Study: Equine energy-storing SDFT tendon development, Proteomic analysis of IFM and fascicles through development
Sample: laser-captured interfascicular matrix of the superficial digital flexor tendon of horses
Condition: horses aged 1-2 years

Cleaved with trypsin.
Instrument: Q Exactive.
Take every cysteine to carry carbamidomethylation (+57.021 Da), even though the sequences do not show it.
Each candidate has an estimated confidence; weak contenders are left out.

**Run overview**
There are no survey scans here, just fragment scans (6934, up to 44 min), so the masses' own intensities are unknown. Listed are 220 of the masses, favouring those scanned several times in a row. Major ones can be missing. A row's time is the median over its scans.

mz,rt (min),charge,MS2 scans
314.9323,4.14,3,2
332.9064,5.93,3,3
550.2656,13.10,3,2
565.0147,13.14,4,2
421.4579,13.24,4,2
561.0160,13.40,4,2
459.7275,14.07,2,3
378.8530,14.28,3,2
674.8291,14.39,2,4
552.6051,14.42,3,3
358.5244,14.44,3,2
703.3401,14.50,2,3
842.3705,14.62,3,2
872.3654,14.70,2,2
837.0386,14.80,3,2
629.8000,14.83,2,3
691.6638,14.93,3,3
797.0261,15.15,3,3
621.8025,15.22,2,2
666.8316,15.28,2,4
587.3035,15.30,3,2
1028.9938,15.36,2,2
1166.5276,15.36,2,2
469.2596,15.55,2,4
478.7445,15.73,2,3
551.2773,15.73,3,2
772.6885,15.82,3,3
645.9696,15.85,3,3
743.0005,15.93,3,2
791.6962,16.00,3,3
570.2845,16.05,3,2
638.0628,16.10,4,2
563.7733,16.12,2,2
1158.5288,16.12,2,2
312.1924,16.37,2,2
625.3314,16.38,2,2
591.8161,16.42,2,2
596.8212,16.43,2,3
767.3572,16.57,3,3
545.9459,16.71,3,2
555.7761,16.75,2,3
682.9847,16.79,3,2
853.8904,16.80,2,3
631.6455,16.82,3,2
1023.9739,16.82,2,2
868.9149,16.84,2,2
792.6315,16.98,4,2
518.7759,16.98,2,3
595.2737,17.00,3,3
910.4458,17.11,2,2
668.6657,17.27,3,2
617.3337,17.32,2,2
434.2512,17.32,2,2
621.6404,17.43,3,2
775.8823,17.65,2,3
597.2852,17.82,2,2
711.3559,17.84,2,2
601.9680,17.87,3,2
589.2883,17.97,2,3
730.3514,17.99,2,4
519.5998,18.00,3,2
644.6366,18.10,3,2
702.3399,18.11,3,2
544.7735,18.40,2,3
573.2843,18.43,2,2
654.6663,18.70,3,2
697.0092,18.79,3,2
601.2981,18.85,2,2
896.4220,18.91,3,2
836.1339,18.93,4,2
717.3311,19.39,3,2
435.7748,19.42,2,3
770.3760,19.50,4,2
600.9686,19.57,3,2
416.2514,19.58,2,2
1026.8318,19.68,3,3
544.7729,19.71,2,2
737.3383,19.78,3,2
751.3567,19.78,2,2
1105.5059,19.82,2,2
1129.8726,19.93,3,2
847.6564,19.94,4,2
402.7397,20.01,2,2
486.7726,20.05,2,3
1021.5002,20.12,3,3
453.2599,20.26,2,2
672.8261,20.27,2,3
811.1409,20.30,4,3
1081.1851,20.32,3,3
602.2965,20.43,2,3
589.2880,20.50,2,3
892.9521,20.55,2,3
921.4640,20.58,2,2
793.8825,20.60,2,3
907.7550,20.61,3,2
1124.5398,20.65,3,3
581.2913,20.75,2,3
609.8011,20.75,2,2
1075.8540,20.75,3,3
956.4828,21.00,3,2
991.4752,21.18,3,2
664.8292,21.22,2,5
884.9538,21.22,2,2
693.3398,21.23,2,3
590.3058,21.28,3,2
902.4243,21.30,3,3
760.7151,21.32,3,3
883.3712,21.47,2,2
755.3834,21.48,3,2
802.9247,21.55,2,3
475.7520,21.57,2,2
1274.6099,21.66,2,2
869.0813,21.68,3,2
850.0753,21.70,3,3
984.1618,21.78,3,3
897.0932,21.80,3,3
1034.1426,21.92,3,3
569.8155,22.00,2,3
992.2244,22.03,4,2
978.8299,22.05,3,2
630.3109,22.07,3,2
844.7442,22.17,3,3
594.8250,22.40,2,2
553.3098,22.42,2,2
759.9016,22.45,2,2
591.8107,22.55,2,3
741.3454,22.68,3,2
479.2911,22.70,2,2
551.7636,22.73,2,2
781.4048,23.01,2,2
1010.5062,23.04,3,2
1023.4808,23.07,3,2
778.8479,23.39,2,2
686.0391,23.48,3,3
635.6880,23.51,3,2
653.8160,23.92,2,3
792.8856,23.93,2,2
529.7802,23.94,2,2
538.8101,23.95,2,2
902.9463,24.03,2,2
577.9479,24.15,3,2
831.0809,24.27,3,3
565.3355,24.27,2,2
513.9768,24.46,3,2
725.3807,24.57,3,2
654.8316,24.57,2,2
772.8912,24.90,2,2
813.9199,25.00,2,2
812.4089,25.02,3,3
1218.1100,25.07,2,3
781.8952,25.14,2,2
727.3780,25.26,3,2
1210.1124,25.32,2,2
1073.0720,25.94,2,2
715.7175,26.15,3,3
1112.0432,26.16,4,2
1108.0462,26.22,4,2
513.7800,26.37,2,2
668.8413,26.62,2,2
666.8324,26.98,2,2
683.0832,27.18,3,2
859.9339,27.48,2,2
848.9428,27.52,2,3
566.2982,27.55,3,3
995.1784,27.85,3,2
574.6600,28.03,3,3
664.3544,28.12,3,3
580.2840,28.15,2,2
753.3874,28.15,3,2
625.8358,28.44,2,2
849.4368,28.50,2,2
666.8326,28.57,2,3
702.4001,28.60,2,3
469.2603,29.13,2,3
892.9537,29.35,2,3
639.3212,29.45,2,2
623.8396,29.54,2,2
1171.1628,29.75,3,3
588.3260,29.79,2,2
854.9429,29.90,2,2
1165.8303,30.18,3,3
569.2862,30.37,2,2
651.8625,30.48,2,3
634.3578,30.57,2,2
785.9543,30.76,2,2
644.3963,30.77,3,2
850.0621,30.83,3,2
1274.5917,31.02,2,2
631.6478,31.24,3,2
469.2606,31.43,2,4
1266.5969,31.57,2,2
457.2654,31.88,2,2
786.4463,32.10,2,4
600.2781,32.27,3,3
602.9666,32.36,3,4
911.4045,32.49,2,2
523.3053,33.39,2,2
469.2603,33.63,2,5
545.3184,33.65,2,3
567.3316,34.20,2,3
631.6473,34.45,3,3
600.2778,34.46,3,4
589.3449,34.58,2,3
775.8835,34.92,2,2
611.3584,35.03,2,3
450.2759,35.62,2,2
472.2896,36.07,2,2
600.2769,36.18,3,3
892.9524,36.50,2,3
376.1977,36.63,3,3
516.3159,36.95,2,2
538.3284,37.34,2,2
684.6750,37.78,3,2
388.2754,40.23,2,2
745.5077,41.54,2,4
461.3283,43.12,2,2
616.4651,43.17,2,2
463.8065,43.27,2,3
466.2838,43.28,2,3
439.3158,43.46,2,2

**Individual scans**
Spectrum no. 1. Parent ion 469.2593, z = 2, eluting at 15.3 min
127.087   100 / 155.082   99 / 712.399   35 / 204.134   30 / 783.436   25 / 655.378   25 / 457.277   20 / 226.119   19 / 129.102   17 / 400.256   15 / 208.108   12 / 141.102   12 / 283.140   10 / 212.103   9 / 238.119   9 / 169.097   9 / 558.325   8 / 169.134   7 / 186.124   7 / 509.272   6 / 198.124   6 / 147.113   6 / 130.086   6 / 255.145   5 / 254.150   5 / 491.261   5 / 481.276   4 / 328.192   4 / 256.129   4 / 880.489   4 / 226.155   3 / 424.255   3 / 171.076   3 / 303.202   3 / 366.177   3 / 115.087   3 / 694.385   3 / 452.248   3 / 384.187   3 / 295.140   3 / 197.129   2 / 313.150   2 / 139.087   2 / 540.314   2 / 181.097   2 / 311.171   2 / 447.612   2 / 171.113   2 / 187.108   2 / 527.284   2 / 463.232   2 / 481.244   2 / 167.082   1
Peak identities: 147.113 y1 +K, 204.134 y2 +G, 303.202 y3 +V, 400.256 y4 +P, 457.277 y5 +G, 558.325 y6 +T, 655.378 y7 +P, 328.192 y7++, 712.399 y8 +G, 783.436 y9 +A, 880.489 y10 +P, 155.082 b2 +GP, 226.119 b3 +A, 283.140 b4 +G, 481.244 b6 +PT, 129.102 y1-H2O, 130.086 y1-NH3, 186.124 y2-H2O, 187.108 y2-NH3, 540.314 y6-H2O, 694.385 y8-H2O, 208.108 b3-H2O, 463.232 b6-H2O, 127.087 a2, 198.124 a3, 255.145 a4, 141.102 int PA-CO, 169.097 int PA, 169.134 int PV-CO, 197.129 int PV, 238.119 int GPT-H2O, 254.150 int GPV, 256.129 int GPT, 311.171 int GPVG, 313.150 int GPTG, 452.248 int PTGPV, 509.272 int PTGPVG
Plausible peptides: {"GPAGPTGPVGK": 0.99}
From: Collagen type I alpha 2 chain (COL1A2, F6RTI8)

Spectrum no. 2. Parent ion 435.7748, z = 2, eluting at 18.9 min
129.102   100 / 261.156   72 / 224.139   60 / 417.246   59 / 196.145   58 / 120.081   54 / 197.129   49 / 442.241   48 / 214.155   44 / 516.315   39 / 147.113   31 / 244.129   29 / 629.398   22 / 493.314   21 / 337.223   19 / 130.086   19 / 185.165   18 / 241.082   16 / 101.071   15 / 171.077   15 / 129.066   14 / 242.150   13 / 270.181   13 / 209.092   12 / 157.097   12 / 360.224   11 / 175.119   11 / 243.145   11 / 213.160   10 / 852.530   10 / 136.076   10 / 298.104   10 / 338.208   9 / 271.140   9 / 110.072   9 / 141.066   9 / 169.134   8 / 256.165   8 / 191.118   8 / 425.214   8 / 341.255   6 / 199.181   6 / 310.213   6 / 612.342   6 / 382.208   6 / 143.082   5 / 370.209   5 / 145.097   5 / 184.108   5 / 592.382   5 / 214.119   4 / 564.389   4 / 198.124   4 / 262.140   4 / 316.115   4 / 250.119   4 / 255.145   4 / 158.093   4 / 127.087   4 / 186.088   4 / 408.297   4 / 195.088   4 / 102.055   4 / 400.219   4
Peak identities: 147.113 y1 +K, 261.156 y2 +N, 360.224 y3 +V, 417.246 y4 +G, 516.315 y5 +V, 629.398 y6 +I, 242.150 b2 +QL, 129.102 y1-H2O, 130.086 y1-NH3, 243.145 y2-H2O, 244.129 y2-NH3, 400.219 y4-NH3, 224.139 b2-H2O, 337.223 b3-H2O, 338.208 b3-NH3, 493.314 b5-H2O, 592.382 b6-H2O, 101.071 a1, 214.155 a2, 157.097 int VG, 185.165 int IV-CO, 213.160 int IV, 214.119 int VN, 256.165 int VGV, 270.181 int IVG, 271.140 int GVN, 370.209 int VGVN
Plausible peptides: {"QLIVGVNK": 0.98}
From: Elongation factor 1-alpha 1 (EEF1A1, A2Q0Z0) (or a close relative)

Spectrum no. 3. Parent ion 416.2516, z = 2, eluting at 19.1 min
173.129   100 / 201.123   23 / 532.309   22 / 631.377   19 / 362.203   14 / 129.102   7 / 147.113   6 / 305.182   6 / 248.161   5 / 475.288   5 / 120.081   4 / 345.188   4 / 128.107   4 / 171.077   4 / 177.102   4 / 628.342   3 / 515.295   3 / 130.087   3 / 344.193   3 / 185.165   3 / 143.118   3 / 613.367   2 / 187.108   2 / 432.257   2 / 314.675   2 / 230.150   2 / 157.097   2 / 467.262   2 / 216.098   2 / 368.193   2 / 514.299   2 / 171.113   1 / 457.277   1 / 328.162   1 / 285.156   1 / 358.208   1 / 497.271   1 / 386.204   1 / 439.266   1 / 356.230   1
Peak identities: 147.113 y1 +K, 248.161 y2 +T, 305.182 y3 +G, 362.203 y4 +G, 475.288 y5 +L, 532.309 y6 +G, 631.377 y7 +V, 201.123 b2 +SL, 129.102 y1-H2O, 130.087 y1-NH3, 230.150 y2-H2O, 344.193 y4-H2O, 457.277 y5-H2O, 514.299 y6-H2O, 613.367 y7-H2O, 173.129 a2, 143.118 int GL-CO, 157.097 int VG, 171.113 int GL, 216.098 int GGT, 285.156 int GLGG
Plausible peptides: {"SLVGLGGTK": 0.99}
From: Keratin, type II cytoskeletal 2 epidermal (KRT2, P35908, Homo sapiens) (or a close relative), a common contaminant

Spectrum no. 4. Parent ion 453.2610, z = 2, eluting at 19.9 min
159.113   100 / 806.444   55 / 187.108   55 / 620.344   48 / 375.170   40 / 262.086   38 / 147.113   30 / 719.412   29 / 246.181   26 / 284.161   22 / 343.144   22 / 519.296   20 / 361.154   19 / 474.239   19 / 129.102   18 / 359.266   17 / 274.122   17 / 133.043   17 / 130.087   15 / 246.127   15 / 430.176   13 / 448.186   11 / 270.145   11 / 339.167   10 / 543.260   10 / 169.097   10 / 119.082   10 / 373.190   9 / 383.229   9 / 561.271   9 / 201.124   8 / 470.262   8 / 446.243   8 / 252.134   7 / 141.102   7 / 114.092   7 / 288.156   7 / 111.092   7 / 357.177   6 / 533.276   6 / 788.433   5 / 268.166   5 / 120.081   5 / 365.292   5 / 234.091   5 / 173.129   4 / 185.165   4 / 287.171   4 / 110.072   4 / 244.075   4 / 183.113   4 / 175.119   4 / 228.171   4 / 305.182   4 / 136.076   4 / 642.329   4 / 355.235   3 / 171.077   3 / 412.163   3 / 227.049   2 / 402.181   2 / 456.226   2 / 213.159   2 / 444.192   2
Peak identities: 147.113 y1 +K, 246.181 y2 +V, 359.266 y3 +L, 519.296 y4 +C, 620.344 y5 +T, 719.412 y6 +V, 806.444 y7 +S, 187.108 b2 +VS, 129.102 y1-H2O, 130.087 y1-NH3, 228.171 y2-H2O, 788.433 y7-H2O, 169.097 b2-H2O, 268.166 b3-H2O, 642.329 b6-H2O, 159.113 a2, 173.129 int VT-CO, 183.113 int VT-H2O, 185.165 int LV-CO, 201.124 int VT, 213.159 int LV, 234.091 int TC-CO, 244.075 int TC-H2O, 246.127 int CL-CO, 262.086 int TC, 270.145 int SVT-H2O, 274.122 int CL, 288.156 int SVT, 343.144 int VTC-H2O, 361.154 int VTC, 373.190 int CLV, 375.170 int TCL, 448.186 int SVTC, 474.239 int VTCL, 133.043 imm C(cam)
Plausible peptides: {"VSVTCLVK": 0.99}
From: Ig-like domain-containing protein (H9GZT5)

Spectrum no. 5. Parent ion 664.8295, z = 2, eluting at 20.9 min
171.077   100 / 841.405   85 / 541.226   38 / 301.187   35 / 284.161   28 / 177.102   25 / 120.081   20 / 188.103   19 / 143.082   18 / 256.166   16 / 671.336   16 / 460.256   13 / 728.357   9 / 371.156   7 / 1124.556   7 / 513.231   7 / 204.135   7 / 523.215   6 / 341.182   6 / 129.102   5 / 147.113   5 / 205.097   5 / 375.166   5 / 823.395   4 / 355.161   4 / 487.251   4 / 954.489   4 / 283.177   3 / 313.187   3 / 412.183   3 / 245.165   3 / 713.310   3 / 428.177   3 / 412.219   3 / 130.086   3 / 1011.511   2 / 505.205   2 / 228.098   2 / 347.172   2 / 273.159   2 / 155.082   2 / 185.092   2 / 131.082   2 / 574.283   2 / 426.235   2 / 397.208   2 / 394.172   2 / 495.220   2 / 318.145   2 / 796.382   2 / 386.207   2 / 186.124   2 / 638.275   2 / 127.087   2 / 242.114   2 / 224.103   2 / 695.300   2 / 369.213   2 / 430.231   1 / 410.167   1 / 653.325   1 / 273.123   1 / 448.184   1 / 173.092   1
Peak identities: 147.113 y1 +K, 204.135 y2 +G, 301.187 y3 +P, 430.231 y4 +E, 487.251 y5 +G, 574.283 y6 +S, 671.336 y7 +P, 728.357 y8 +G, 841.405 y9 +P(+15.99), 954.489 y10 +L, 1011.511 y11 +G, 1124.556 y12 +P(+15.99), 205.097 b2 +GF, 318.145 b3 +P(+15.99), 375.166 b4 +G, 129.102 y1-H2O, 130.086 y1-NH3, 186.124 y2-H2O, 283.177 y3-H2O, 284.161 y3-NH3, 412.219 y4-H2O, 653.325 y7-H2O, 823.395 y9-H2O, 177.102 a2, 347.172 a4, 127.087 int GP-CO, 143.082 int P(+15.99)G-CO, 155.082 int GP, 171.077 int P(+15.99)G, 185.092 int PS, 224.103 int GPS-H2O, 242.114 int GPS, 341.182 int GLP(+15.99)G, 355.161 int P(+15.99)GPS, 371.156 int PSGE, 397.208 int P(+15.99)GLP(+15.99), 412.183 int P(+15.99)GPSG, 541.226 int P(+15.99)GPSGE, 120.081 imm F
Plausible peptides: {"GFP(+15.99)GLP(+15.99)GPSGEPGK": 0.90}
From: Collagen type I alpha 1 chain (COL1A1, A0A9L0RB71)

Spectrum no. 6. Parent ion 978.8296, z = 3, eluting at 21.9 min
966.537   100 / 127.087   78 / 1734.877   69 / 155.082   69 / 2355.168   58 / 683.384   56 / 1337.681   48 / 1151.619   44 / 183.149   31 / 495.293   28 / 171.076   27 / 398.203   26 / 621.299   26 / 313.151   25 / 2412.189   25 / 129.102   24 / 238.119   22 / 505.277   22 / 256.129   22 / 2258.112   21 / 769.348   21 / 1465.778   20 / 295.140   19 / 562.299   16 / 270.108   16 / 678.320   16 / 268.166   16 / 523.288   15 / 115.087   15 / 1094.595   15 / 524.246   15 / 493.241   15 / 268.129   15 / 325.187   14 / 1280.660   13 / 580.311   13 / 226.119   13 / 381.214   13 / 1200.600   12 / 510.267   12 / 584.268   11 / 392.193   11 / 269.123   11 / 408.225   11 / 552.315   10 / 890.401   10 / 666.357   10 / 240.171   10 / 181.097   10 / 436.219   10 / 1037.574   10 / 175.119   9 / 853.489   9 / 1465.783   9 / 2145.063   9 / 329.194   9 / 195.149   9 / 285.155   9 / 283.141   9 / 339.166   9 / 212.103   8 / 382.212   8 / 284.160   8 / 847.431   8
Peak identities: 175.119 y1 +R, 329.194 y3 +GP, 683.384 y7, 853.489 y9 +GL, 966.537 y10 +P(+15.99), 1037.574 y11 +A, 1094.595 y12 +G, 1151.619 y13 +G, 1280.660 y14 +E, 1337.681 y15 +G, 1465.778 y16 +K, 1734.877 y19 +PGD, 2145.063 y24, 2258.112 y25 +P(+15.99), 2355.168 y26 +P, 2412.189 y27 +G, 155.082 b2 +GP, 256.129 b3 +T, 313.151 b4 +G, 523.288 b6 +PI, 580.311 b7 +G, 847.431 b10 +PP(+15.99)G, 1200.600 b14, 666.357 y7-NH3, 238.119 b3-H2O, 295.140 b4-H2O, 392.193 b5-H2O, 505.277 b6-H2O, 562.299 b7-H2O, 127.087 a2, 285.155 a4, 495.293 a6, 552.315 a7, 171.076 int P(+15.99)G, 226.119 int QP, 268.129 int GPP(+15.99), 268.166 int GPI, 270.108 int PGD, 283.141 int GQP, 284.160 int P(+15.99)GL, 325.187 int GPIG, 339.166 int P(+15.99)GPA, 381.214 int IGPP(+15.99), 398.203 int PGDK, 436.219 int PP(+15.99)GPA, 493.241 int PP(+15.99)GPAG, 524.246 int P(+15.99)GPAGQ, 584.268 int PGDKGE
Plausible peptides: {"GPTGPIGPP(+15.99)GPAGQPGDKGEGGAP(+15.99)GLP(+15.99)GIAGPR": 0.70}
From: Collagen type III alpha 1 chain (COL3A1, A0A9L0T3T3), if the peptide is right

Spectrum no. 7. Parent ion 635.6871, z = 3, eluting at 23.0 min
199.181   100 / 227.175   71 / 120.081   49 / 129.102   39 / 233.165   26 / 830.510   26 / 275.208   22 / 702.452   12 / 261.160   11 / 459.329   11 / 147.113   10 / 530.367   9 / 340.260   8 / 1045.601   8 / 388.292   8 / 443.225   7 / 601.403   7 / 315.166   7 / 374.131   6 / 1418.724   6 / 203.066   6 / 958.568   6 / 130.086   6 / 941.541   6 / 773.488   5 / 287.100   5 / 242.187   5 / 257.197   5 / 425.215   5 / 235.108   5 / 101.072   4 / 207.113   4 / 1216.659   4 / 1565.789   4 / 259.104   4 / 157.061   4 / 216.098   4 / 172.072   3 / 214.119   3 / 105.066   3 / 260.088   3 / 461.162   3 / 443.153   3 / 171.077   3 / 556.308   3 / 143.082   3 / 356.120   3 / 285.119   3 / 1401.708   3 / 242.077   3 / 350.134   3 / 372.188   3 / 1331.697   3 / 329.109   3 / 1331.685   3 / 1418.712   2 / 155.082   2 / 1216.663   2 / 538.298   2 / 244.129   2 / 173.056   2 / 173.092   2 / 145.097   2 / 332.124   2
Peak identities: 147.113 y1 +K, 275.208 y2 +K, 388.292 y3 +I, 459.329 y4 +A, 530.367 y5 +A, 601.403 y6 +A, 702.452 y7 +T, 773.488 y8 +A, 830.510 y9 +G, 958.568 y10 +Q, 1045.601 y11 +S, 1216.663 y13 +GN, 1331.697 y14 +D, 1418.724 y15 +S, 1565.789 y16 +F, 227.175 b2 +LL, 340.260 b3 +L, 129.102 y1-H2O, 130.086 y1-NH3, 257.197 y2-H2O, 941.541 y10-NH3, 1401.708 y15-NH3, 199.181 a2, 143.082 int AA, 145.097 int AT-CO, 155.082 int AT-H2O, 172.072 int GN, 173.056 int DG, 173.092 int AT, 203.066 int SD, 207.113 int FS-CO, 214.119 int AAA, 216.098 int SQ, 233.165 int LF-CO, 235.108 int FS, 242.077 int SDG-H2O, 242.187 int IK, 244.129 int ATA, 259.104 int GNS, 260.088 int SDG, 261.160 int LF, 287.100 int DGN, 315.166 int ATAA, 332.124 int FSD-H2O, 350.134 int FSD, 374.131 int SDGN, 101.072 imm Q, 120.081 imm F
Plausible peptides: {"LLLFSDGNSQGATAAAIKK": 0.99}
From: Collagen alpha-1(VI) chain (COL6A1, A0A3Q2KM06)

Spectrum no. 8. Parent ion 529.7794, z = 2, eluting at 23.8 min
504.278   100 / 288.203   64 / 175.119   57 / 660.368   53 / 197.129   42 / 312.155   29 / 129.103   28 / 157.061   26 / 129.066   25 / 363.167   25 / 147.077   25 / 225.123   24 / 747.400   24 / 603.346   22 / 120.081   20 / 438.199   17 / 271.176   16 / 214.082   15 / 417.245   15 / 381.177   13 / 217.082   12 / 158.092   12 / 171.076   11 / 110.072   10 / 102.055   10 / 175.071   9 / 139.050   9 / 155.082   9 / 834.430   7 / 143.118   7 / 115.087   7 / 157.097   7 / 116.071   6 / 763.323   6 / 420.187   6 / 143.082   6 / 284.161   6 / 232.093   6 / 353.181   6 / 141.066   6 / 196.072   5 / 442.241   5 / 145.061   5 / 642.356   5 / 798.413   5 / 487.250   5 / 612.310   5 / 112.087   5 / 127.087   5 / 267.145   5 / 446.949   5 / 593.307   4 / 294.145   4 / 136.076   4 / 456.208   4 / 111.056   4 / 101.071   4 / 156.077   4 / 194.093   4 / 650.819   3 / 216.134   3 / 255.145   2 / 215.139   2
Peak identities: 175.119 y1 +R, 288.203 y2 +I, 417.245 y3 +E, 504.278 y4 +S, 603.346 y5 +V, 660.368 y6 +G, 747.400 y7 +S, 834.430 y8 +S, 225.123 b2 +(-17.03)-QL, 312.155 b3 +S, 456.208 b5 +SG, 158.092 y1-NH3, 271.176 y2-NH3, 487.250 y4-NH3, 642.356 y6-H2O, 294.145 b3-H2O, 381.177 b4-H2O, 438.199 b5-H2O, 197.129 a2, 284.161 a3, 129.103 int GV-CO, 145.061 int SG, 147.077 int SS-CO, 157.061 int SS-H2O, 157.097 int GV, 175.071 int SS, 214.082 int SSG-H2O, 217.082 int SE, 232.093 int SSG, 101.071 imm Q, 102.055 imm E, 112.087 imm R-NH3
Plausible peptides: {"(-17.03)-QLSSGVSEIR": 0.99}
From: Heat shock protein beta-1 (HSPB1, A0A3Q2GTN6)

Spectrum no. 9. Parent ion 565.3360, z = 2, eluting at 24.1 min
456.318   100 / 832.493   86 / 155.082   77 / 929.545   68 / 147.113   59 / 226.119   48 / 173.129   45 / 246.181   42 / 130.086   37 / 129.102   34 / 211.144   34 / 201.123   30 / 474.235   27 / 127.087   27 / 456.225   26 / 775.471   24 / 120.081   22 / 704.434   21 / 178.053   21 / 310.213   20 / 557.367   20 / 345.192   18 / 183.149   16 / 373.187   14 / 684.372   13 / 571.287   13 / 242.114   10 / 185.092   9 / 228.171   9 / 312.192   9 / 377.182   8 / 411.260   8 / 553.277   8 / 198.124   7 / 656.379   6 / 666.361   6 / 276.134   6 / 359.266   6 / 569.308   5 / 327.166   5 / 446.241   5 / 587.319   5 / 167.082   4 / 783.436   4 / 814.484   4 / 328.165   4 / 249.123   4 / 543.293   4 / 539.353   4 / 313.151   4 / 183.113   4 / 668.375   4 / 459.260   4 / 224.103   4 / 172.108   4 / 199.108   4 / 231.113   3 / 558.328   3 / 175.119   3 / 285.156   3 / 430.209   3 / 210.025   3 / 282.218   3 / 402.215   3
Peak identities: 147.113 y1 +K, 246.181 y2 +V, 359.266 y3 +L, 456.318 y4 +P, 557.367 y5 +T, 704.434 y6 +F, 775.471 y7 +A, 832.493 y8 +G, 929.545 y9 +P, 201.123 b2 +IS, 129.102 y1-H2O, 130.086 y1-NH3, 228.171 y2-H2O, 539.353 y5-H2O, 814.484 y8-H2O, 183.113 b2-H2O, 173.129 a2, 127.087 int PG-CO, 155.082 int PG, 167.082 int SP-H2O, 183.149 int PL-CO, 185.092 int SP, 199.108 int TP, 211.144 int PL, 224.103 int SPG-H2O, 226.119 int PGA, 231.113 int FT-H2O, 242.114 int SPG, 249.123 int FT, 276.134 int GAF, 310.213 int PLV, 312.192 int TPL, 313.151 int SPGA, 373.187 int PGAF, 377.182 int GAFT, 411.260 int TPLV, 459.260 int FTPL, 474.235 int PGAFT, 571.287 int PGAFTP, 120.081 imm F
Plausible peptides: {"ISPGAFTPLVK": 0.99}
From: Decorin (DCN, O46542)

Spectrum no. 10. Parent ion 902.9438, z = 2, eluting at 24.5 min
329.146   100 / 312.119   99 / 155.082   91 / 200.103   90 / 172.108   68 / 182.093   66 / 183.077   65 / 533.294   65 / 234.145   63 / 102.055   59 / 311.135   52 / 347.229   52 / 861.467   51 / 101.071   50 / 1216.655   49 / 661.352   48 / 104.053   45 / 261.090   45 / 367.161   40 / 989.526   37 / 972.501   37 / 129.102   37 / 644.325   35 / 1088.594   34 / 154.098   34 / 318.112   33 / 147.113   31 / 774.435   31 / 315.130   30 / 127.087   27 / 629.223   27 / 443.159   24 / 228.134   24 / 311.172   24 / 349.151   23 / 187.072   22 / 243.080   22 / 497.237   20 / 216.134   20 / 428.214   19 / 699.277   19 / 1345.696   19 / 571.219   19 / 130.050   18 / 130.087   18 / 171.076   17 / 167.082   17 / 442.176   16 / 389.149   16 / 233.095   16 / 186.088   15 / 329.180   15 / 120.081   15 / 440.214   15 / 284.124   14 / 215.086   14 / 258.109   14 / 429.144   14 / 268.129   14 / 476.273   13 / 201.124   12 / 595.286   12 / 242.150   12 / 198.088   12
Peak identities: 147.113 y1 +K, 234.145 y2 +S, 347.229 y3 +L, 476.273 y4 +E, 533.294 y5 +G, 661.352 y6 +Q, 774.435 y7 +I, 861.467 y8 +S, 989.526 y9 +Q, 1088.594 y10 +V, 1216.655 y12 +GA, 1345.696 y13 +E, 200.103 b2 +QA, 329.146 b3 +E, 129.102 y1-H2O, 130.087 y1-NH3, 216.134 y2-H2O, 644.325 y6-NH3, 972.501 y9-NH3, 182.093 b2-H2O, 183.077 b2-NH3, 311.135 b3-H2O, 312.119 b3-NH3, 442.176 b4-H2O, 443.159 b4-NH3, 571.219 b5-H2O, 629.223 b6-NH3, 699.277 b7-H2O, 101.071 a1, 172.108 a2, 186.088 int QG, 187.072 int EG, 201.124 int SI, 228.134 int VQ, 233.095 int EM-CO, 242.150 int IQ, 243.080 int EM-H2O, 258.109 int EGA, 261.090 int EM, 311.172 int QSI-H2O, 315.130 int QGE, 318.112 int MEG, 329.180 int QSI, 389.149 int MEGA, 428.214 int IQGE, 102.055 imm E, 104.053 imm M
Plausible peptides: {"QAEMEGAVQSIQGELSK": 0.99}
From: Caveolae associated protein 1 (CAVIN1, F7CS30)

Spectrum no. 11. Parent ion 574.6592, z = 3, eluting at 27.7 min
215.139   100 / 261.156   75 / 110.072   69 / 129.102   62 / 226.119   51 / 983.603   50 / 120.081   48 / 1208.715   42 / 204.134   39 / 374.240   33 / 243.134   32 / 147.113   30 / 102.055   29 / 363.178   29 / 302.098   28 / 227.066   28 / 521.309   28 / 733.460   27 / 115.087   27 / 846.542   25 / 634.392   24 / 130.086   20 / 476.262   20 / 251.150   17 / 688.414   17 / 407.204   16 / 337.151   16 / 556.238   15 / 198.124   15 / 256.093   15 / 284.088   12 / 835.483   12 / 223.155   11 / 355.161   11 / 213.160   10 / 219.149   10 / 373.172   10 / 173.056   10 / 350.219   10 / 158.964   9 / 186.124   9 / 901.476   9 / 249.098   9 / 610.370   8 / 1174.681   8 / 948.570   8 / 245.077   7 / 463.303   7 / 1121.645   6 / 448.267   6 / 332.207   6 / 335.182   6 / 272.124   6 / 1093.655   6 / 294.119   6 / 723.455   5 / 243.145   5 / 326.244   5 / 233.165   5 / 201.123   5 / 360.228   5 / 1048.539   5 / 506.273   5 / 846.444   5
Peak identities: 147.113 y1 +K, 204.134 y2 +G, 261.156 y3 +G, 374.240 y4 +L, 521.309 y5 +F, 634.392 y6 +L, 733.460 y7 +V, 846.542 y8 +L, 983.603 y9 +H, 1208.715 y11 +PQ, 243.134 b2 +IE, 129.102 y1-H2O, 130.086 y1-NH3, 186.124 y2-H2O, 243.145 y3-H2O, 215.139 a2, 173.056 int DG, 198.124 int PQ-CO, 213.160 int LV, 223.155 int HL-CO, 226.119 int PQ, 227.066 int ED-H2O, 245.077 int ED, 251.150 int HL, 272.124 int DGV, 284.088 int EDG-H2O, 302.098 int EDG, 326.244 int LVL, 350.219 int HLV, 360.228 int VLF, 363.178 int PQH, 463.303 int HLVL, 476.262 int PQHL, 688.414 int PQHLVL, 102.055 imm E, 110.072 imm H, 120.081 imm F
Plausible peptides: {"IEDGVPQHLVLFLGGK": 0.99}
From: Collagen alpha-3(VI) chain (COL6A3, A0A5F5PTP6)

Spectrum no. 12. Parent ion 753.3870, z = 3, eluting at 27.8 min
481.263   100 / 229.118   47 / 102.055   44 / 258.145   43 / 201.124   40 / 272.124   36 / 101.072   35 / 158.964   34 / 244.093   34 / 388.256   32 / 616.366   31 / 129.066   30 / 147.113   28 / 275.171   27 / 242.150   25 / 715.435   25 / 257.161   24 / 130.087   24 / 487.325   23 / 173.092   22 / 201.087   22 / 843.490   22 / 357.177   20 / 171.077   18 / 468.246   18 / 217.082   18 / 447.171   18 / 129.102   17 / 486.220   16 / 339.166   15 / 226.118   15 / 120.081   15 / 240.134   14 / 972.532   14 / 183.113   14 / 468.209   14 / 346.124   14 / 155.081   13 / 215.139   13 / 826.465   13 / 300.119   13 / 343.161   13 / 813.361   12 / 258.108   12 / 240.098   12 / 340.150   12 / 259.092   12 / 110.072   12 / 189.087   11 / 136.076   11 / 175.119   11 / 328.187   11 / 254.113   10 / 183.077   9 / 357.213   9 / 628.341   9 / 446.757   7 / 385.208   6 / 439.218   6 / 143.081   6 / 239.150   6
Peak identities: 147.113 y1 +K, 275.171 y2 +Q, 388.256 y3 +L, 487.325 y4 +V, 616.366 y5 +E, 715.435 y6 +V, 843.490 y7 +Q, 972.532 y8 +E, 201.087 b2 +EA, 272.124 b3 +A, 385.208 b4 +L, 129.102 y1-H2O, 130.087 y1-NH3, 257.161 y2-H2O, 258.145 y2-NH3, 826.465 y7-NH3, 183.077 b2-H2O, 254.113 b3-H2O, 468.246 b5-H2O, 813.361 b8-H2O, 102.055 a1, 173.092 a2, 357.213 a4, 244.093 int GAD, 328.187 int VEV, 339.166 int EQV-H2O, 343.161 int VGAD, 346.124 int SEE, 357.177 int EQV, 447.171 int TSEE, 486.220 int DLEQ, 101.072 imm Q
Plausible peptides: {"EAALTSEEVGADLEQVEVLQK": 0.99}
From: Spectrin alpha chain, non-erythrocytic 1 (SPTAN1, F6UPM7)

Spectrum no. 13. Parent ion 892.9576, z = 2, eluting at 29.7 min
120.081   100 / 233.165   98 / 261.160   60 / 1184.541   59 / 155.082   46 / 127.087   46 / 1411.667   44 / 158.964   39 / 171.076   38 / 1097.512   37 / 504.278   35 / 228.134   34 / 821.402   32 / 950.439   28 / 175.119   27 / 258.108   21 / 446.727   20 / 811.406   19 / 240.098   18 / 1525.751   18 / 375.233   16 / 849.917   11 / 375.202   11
Peak identities: 175.119 y1 +R, 375.233 y3 +SL, 504.278 y4 +E, 821.402 y7 +TTD, 950.439 y8 +E, 1097.512 y9 +F, 1184.541 y10 +S, 1411.667 y13 +GGL, 261.160 b2 +LF, 233.165 a2, 228.134 int IGG, 375.202 int FIGG, 120.081 imm F
Plausible peptides: {"LFIGGLSFETTDESLR": 0.99}
From: Heterogeneous nuclear ribonucleoprotein A1 (HNRNPA1, F6YZ44)

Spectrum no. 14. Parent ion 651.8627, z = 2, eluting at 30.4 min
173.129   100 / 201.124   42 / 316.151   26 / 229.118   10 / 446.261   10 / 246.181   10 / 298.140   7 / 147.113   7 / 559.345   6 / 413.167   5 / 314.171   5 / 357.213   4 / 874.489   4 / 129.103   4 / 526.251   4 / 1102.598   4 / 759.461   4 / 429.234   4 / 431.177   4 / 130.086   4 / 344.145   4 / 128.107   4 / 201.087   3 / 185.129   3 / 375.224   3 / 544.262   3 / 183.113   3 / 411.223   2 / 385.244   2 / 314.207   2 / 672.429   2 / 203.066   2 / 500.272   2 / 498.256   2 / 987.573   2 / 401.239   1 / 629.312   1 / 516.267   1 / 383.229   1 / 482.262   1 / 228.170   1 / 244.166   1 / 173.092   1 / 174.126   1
Peak identities: 147.113 y1 +K, 246.181 y2 +V, 375.224 y3 +E, 446.261 y4 +A, 559.345 y5 +I, 672.429 y6 +I, 759.461 y7 +S, 874.489 y8 +D, 987.573 y9 +L, 1102.598 y10 +D, 201.124 b2 +SL, 316.151 b3 +D, 429.234 b4 +L, 544.262 b5 +D, 129.103 y1-H2O, 130.086 y1-NH3, 228.170 y2-H2O, 357.213 y3-H2O, 183.113 b2-H2O, 298.140 b3-H2O, 411.223 b4-H2O, 526.251 b5-H2O, 173.129 a2, 401.239 a4, 516.267 a5, 173.092 int AE-CO, 185.129 int IA, 201.087 int AE, 203.066 int DS, 229.118 int LD, 314.171 int IAE, 314.207 int SII, 344.145 int DLD, 385.244 int SIIA, 431.177 int DLDS
Plausible peptides: {"SLDLDSIIAEVK": 0.99}
From: Keratin, type II cytoskeletal 1 (KRT1, P04264, Homo sapiens) (or a close relative), a common contaminant

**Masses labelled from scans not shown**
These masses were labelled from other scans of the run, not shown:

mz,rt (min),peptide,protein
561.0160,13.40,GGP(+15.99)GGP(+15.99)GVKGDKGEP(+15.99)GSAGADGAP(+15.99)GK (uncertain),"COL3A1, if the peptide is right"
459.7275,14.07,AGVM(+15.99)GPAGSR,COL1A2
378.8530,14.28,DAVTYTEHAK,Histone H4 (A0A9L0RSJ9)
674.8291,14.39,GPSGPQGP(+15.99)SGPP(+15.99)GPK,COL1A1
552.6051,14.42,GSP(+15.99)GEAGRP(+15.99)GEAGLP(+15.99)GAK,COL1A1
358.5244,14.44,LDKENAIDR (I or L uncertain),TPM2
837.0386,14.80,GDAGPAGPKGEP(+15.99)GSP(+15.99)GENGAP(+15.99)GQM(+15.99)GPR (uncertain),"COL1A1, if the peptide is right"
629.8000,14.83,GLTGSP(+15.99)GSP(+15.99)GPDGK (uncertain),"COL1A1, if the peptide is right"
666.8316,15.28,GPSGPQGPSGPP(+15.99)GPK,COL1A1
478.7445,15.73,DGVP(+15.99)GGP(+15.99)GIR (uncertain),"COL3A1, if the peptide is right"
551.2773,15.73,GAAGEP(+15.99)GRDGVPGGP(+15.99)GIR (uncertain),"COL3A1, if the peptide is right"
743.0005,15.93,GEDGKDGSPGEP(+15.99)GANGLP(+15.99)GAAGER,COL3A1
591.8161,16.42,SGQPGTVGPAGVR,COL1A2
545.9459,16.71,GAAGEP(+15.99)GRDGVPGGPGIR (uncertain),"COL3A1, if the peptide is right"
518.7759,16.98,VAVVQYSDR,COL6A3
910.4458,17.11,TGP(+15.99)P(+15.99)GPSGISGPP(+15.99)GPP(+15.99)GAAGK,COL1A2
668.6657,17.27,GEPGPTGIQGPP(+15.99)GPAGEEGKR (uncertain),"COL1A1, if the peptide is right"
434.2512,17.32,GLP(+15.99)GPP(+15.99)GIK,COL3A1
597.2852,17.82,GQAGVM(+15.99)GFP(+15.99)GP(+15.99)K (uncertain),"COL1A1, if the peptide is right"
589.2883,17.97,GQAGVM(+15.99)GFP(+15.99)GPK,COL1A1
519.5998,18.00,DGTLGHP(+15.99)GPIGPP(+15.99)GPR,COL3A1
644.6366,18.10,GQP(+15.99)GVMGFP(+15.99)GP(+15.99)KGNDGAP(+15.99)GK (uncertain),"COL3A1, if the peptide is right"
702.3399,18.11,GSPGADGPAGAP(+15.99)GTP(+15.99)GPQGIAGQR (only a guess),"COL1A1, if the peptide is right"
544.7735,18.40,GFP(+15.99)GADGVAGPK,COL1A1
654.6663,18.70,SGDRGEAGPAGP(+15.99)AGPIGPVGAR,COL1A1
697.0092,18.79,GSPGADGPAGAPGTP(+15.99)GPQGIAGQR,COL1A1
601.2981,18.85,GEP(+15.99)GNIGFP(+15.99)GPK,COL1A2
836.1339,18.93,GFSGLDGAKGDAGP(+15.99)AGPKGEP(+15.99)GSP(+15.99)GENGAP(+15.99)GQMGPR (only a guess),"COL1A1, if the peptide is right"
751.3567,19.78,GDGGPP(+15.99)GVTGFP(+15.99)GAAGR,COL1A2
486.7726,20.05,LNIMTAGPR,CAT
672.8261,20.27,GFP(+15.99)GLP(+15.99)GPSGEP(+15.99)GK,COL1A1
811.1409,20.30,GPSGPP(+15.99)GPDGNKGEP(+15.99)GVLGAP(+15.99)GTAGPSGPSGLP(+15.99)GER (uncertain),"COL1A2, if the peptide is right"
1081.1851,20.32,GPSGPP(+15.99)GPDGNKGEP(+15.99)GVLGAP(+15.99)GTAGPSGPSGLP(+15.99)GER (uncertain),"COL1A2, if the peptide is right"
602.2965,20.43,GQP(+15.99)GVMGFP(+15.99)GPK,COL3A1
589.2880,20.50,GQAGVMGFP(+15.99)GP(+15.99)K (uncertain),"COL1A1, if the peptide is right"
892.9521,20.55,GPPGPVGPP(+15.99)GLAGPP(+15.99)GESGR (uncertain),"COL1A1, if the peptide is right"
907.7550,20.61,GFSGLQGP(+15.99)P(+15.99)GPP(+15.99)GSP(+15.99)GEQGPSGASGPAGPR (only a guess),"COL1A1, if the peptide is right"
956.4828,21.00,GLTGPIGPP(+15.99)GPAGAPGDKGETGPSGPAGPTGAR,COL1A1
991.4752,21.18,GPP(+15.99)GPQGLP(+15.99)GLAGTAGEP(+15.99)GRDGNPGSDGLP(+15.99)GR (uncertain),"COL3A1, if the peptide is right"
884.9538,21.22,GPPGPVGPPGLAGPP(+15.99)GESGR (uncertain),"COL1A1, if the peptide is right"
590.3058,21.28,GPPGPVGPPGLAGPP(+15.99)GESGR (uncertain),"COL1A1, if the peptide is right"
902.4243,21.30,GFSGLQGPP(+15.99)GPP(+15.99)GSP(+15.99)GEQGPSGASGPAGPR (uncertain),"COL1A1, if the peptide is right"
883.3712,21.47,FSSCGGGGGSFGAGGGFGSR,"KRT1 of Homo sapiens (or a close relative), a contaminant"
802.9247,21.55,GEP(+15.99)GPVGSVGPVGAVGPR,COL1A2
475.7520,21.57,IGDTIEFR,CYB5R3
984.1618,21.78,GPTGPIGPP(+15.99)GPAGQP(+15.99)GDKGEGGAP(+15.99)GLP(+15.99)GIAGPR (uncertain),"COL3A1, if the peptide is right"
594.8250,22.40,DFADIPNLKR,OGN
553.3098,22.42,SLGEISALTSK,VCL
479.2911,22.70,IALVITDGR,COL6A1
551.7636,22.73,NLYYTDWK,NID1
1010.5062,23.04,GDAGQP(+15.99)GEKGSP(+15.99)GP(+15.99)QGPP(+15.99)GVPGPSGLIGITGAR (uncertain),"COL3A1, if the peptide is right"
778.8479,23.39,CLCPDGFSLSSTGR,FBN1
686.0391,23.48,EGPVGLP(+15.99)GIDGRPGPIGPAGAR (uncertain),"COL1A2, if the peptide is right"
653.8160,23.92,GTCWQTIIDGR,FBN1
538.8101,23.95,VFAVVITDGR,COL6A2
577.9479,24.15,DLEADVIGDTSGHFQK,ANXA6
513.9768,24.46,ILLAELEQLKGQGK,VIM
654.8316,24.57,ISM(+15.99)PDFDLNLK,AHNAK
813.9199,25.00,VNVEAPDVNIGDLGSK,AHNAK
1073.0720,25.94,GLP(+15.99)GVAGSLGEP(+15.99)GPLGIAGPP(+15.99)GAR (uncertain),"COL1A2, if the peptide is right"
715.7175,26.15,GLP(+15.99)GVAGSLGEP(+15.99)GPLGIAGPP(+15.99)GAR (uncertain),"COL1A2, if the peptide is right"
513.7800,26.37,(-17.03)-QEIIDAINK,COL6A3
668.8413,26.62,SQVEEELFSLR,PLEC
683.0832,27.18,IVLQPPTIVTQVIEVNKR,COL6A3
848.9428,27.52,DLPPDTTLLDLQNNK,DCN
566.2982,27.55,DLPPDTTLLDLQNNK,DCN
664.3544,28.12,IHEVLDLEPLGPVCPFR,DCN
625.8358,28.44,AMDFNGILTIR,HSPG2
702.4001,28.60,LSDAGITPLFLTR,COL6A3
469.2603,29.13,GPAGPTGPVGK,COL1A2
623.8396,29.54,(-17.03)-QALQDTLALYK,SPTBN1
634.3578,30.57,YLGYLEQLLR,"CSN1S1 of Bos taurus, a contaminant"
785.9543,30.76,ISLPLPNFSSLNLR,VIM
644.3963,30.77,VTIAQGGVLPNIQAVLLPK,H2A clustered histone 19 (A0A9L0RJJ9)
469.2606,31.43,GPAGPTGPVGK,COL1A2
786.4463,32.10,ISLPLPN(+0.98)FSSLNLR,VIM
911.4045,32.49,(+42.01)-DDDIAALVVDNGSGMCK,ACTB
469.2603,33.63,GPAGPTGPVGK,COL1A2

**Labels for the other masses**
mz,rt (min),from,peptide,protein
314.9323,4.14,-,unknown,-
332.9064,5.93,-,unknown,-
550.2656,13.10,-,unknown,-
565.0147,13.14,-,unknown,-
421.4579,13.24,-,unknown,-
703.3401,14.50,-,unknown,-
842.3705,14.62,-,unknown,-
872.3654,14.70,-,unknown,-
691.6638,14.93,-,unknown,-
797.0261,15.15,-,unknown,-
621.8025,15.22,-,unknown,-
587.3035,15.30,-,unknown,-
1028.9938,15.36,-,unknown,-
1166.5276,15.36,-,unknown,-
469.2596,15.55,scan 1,GPAGPTGPVGK,COL1A2
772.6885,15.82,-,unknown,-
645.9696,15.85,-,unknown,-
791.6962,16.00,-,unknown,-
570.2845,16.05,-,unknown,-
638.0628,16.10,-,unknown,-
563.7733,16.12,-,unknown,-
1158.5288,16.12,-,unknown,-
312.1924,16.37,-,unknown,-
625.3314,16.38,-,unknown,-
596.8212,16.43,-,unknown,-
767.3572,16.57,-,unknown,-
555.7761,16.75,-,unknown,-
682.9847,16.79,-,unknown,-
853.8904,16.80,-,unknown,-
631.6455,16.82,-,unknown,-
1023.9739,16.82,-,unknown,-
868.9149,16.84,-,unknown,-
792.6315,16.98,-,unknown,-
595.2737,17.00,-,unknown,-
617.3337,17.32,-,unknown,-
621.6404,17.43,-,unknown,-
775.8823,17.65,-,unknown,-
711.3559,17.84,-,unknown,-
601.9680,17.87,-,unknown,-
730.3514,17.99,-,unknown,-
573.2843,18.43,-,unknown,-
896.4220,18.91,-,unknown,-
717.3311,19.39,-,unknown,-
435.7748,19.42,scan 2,QLIVGVNK,EEF1A1 (or a close relative)
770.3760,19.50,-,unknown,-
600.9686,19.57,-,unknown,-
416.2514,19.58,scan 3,SLVGLGGTK,"KRT2 of Homo sapiens (or a close relative), a contaminant"
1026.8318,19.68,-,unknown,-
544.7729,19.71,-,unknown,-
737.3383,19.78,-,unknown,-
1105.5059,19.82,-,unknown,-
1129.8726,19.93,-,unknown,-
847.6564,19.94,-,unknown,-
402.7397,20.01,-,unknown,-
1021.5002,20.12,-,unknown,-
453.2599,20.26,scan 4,VSVTCLVK,Ig-like domain-containing protein (H9GZT5)
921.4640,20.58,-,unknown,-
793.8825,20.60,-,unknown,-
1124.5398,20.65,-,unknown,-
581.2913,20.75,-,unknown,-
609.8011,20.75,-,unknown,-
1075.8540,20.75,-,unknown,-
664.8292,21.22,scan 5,GFP(+15.99)GLP(+15.99)GPSGEPGK,COL1A1
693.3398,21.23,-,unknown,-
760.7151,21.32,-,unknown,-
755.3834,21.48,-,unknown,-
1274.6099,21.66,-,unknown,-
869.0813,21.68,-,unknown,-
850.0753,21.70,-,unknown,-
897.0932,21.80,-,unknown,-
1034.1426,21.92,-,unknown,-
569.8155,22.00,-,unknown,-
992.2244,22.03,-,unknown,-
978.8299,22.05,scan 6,GPTGPIGPP(+15.99)GPAGQPGDKGEGGAP(+15.99)GLP(+15.99)GIAGPR (uncertain),"COL3A1, if the peptide is right"
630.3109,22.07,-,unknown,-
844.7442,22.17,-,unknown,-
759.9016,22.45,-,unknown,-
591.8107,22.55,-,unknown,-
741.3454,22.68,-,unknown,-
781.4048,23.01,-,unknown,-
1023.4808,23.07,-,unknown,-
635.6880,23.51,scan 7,LLLFSDGNSQGATAAAIKK,COL6A1
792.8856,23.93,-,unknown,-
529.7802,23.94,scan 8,(-17.03)-QLSSGVSEIR,HSPB1
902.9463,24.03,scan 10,QAEMEGAVQSIQGELSK,CAVIN1
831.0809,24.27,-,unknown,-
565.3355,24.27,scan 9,ISPGAFTPLVK,DCN
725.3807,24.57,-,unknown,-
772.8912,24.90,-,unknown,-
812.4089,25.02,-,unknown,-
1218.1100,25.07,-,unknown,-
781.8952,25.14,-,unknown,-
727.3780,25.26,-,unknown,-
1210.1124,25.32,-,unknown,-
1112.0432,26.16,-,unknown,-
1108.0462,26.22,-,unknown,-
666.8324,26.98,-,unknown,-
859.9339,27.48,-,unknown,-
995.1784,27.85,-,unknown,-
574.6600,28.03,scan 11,IEDGVPQHLVLFLGGK,COL6A3
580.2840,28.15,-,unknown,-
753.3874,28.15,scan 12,EAALTSEEVGADLEQVEVLQK,SPTAN1
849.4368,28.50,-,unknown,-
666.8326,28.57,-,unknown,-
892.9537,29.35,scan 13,LFIGGLSFETTDESLR,HNRNPA1
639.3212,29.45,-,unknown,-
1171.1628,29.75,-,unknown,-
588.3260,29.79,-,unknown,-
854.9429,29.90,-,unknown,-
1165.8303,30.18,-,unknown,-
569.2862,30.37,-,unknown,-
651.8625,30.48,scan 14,SLDLDSIIAEVK,"KRT1 of Homo sapiens (or a close relative), a contaminant"
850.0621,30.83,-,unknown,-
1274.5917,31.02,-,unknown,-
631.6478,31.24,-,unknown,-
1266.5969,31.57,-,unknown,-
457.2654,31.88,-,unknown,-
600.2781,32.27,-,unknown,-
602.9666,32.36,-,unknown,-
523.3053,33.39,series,"likely an ethoxylated polymer, one of a series 44.026 Da apart in neutral mass",-
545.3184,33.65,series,"likely an ethoxylated polymer, one of a series 44.026 Da apart in neutral mass",-
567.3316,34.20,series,"likely an ethoxylated polymer, one of a series 44.026 Da apart in neutral mass",-
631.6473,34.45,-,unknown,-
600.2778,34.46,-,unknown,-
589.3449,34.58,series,"likely an ethoxylated polymer, one of a series 44.026 Da apart in neutral mass",-
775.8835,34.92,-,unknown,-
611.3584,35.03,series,"likely an ethoxylated polymer, one of a series 44.026 Da apart in neutral mass",-
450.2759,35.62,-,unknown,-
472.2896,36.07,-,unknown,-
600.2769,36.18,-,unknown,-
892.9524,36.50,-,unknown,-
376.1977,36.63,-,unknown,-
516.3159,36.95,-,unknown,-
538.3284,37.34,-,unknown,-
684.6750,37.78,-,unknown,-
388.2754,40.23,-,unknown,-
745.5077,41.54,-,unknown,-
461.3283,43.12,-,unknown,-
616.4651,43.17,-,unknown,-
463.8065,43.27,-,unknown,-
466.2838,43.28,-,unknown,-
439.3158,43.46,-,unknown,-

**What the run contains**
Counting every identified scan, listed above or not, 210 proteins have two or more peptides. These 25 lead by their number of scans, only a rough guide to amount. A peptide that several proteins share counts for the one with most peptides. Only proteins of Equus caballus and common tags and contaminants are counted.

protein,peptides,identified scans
"Collagen type I alpha 1 chain (COL1A1, A0A9L0RB71)",59,251
"Collagen alpha-3(VI) chain (COL6A3, A0A5F5PTP6)",106,161
"Collagen type III alpha 1 chain (COL3A1, A0A9L0T3T3)",50,141
"Collagen type I alpha 2 chain (COL1A2, F6RTI8)",53,134
"AHNAK nucleoprotein (AHNAK, A0A3Q2HJF2)",64,67
"Vimentin (VIM, F7B5C4)",41,67
"Fibrillin-1 (FBN1, F7CKI7)",54,63
"Basement membrane-specific heparan sulfate proteoglycan core protein (HSPG2, F7C0I7)",47,56
"Actin, cytoplasmic 1 (ACTB, P60708)",26,55
"Prelamin-A/C (LMNA, A0A9L0R6R8)",41,49
"Filamin A (FLNA, F7BH02)",45,48
"Collagen alpha-2(VI) chain (COL6A2, A0A9L0T114)",33,44
"Myosin-9 (MYH9, F6X485)",33,41
"Cartilage oligomeric matrix protein (COMP, F6U3D3)",22,36
"Collagen alpha-1(VI) chain (COL6A1, A0A3Q2KM06)",24,35
"Plectin (PLEC, A0A9L0RSR0)",31,33
"Annexin (ANXA2, A0A9L0RJG1)",22,32
"Decorin (DCN, O46542)",18,31
"Fibronectin (FN1, Q28377)",28,30
"Albumin (ALB, P35747)",27,30
"Keratin, type II cytoskeletal 1 (KRT1, P04264, Homo sapiens), a common contaminant",24,30
"Keratin, type I cytoskeletal 10 (KRT10, P13645, Homo sapiens), a common contaminant",22,29
"Keratin, type I cytoskeletal 9 (KRT9, P35527, Homo sapiens), a common contaminant",17,28
"Laminin subunit beta 2 (LAMB2, F7BK38)",21,22
"Keratin, type II cytoskeletal 2 epidermal (KRT2, P35908, Homo sapiens), a common contaminant",19,19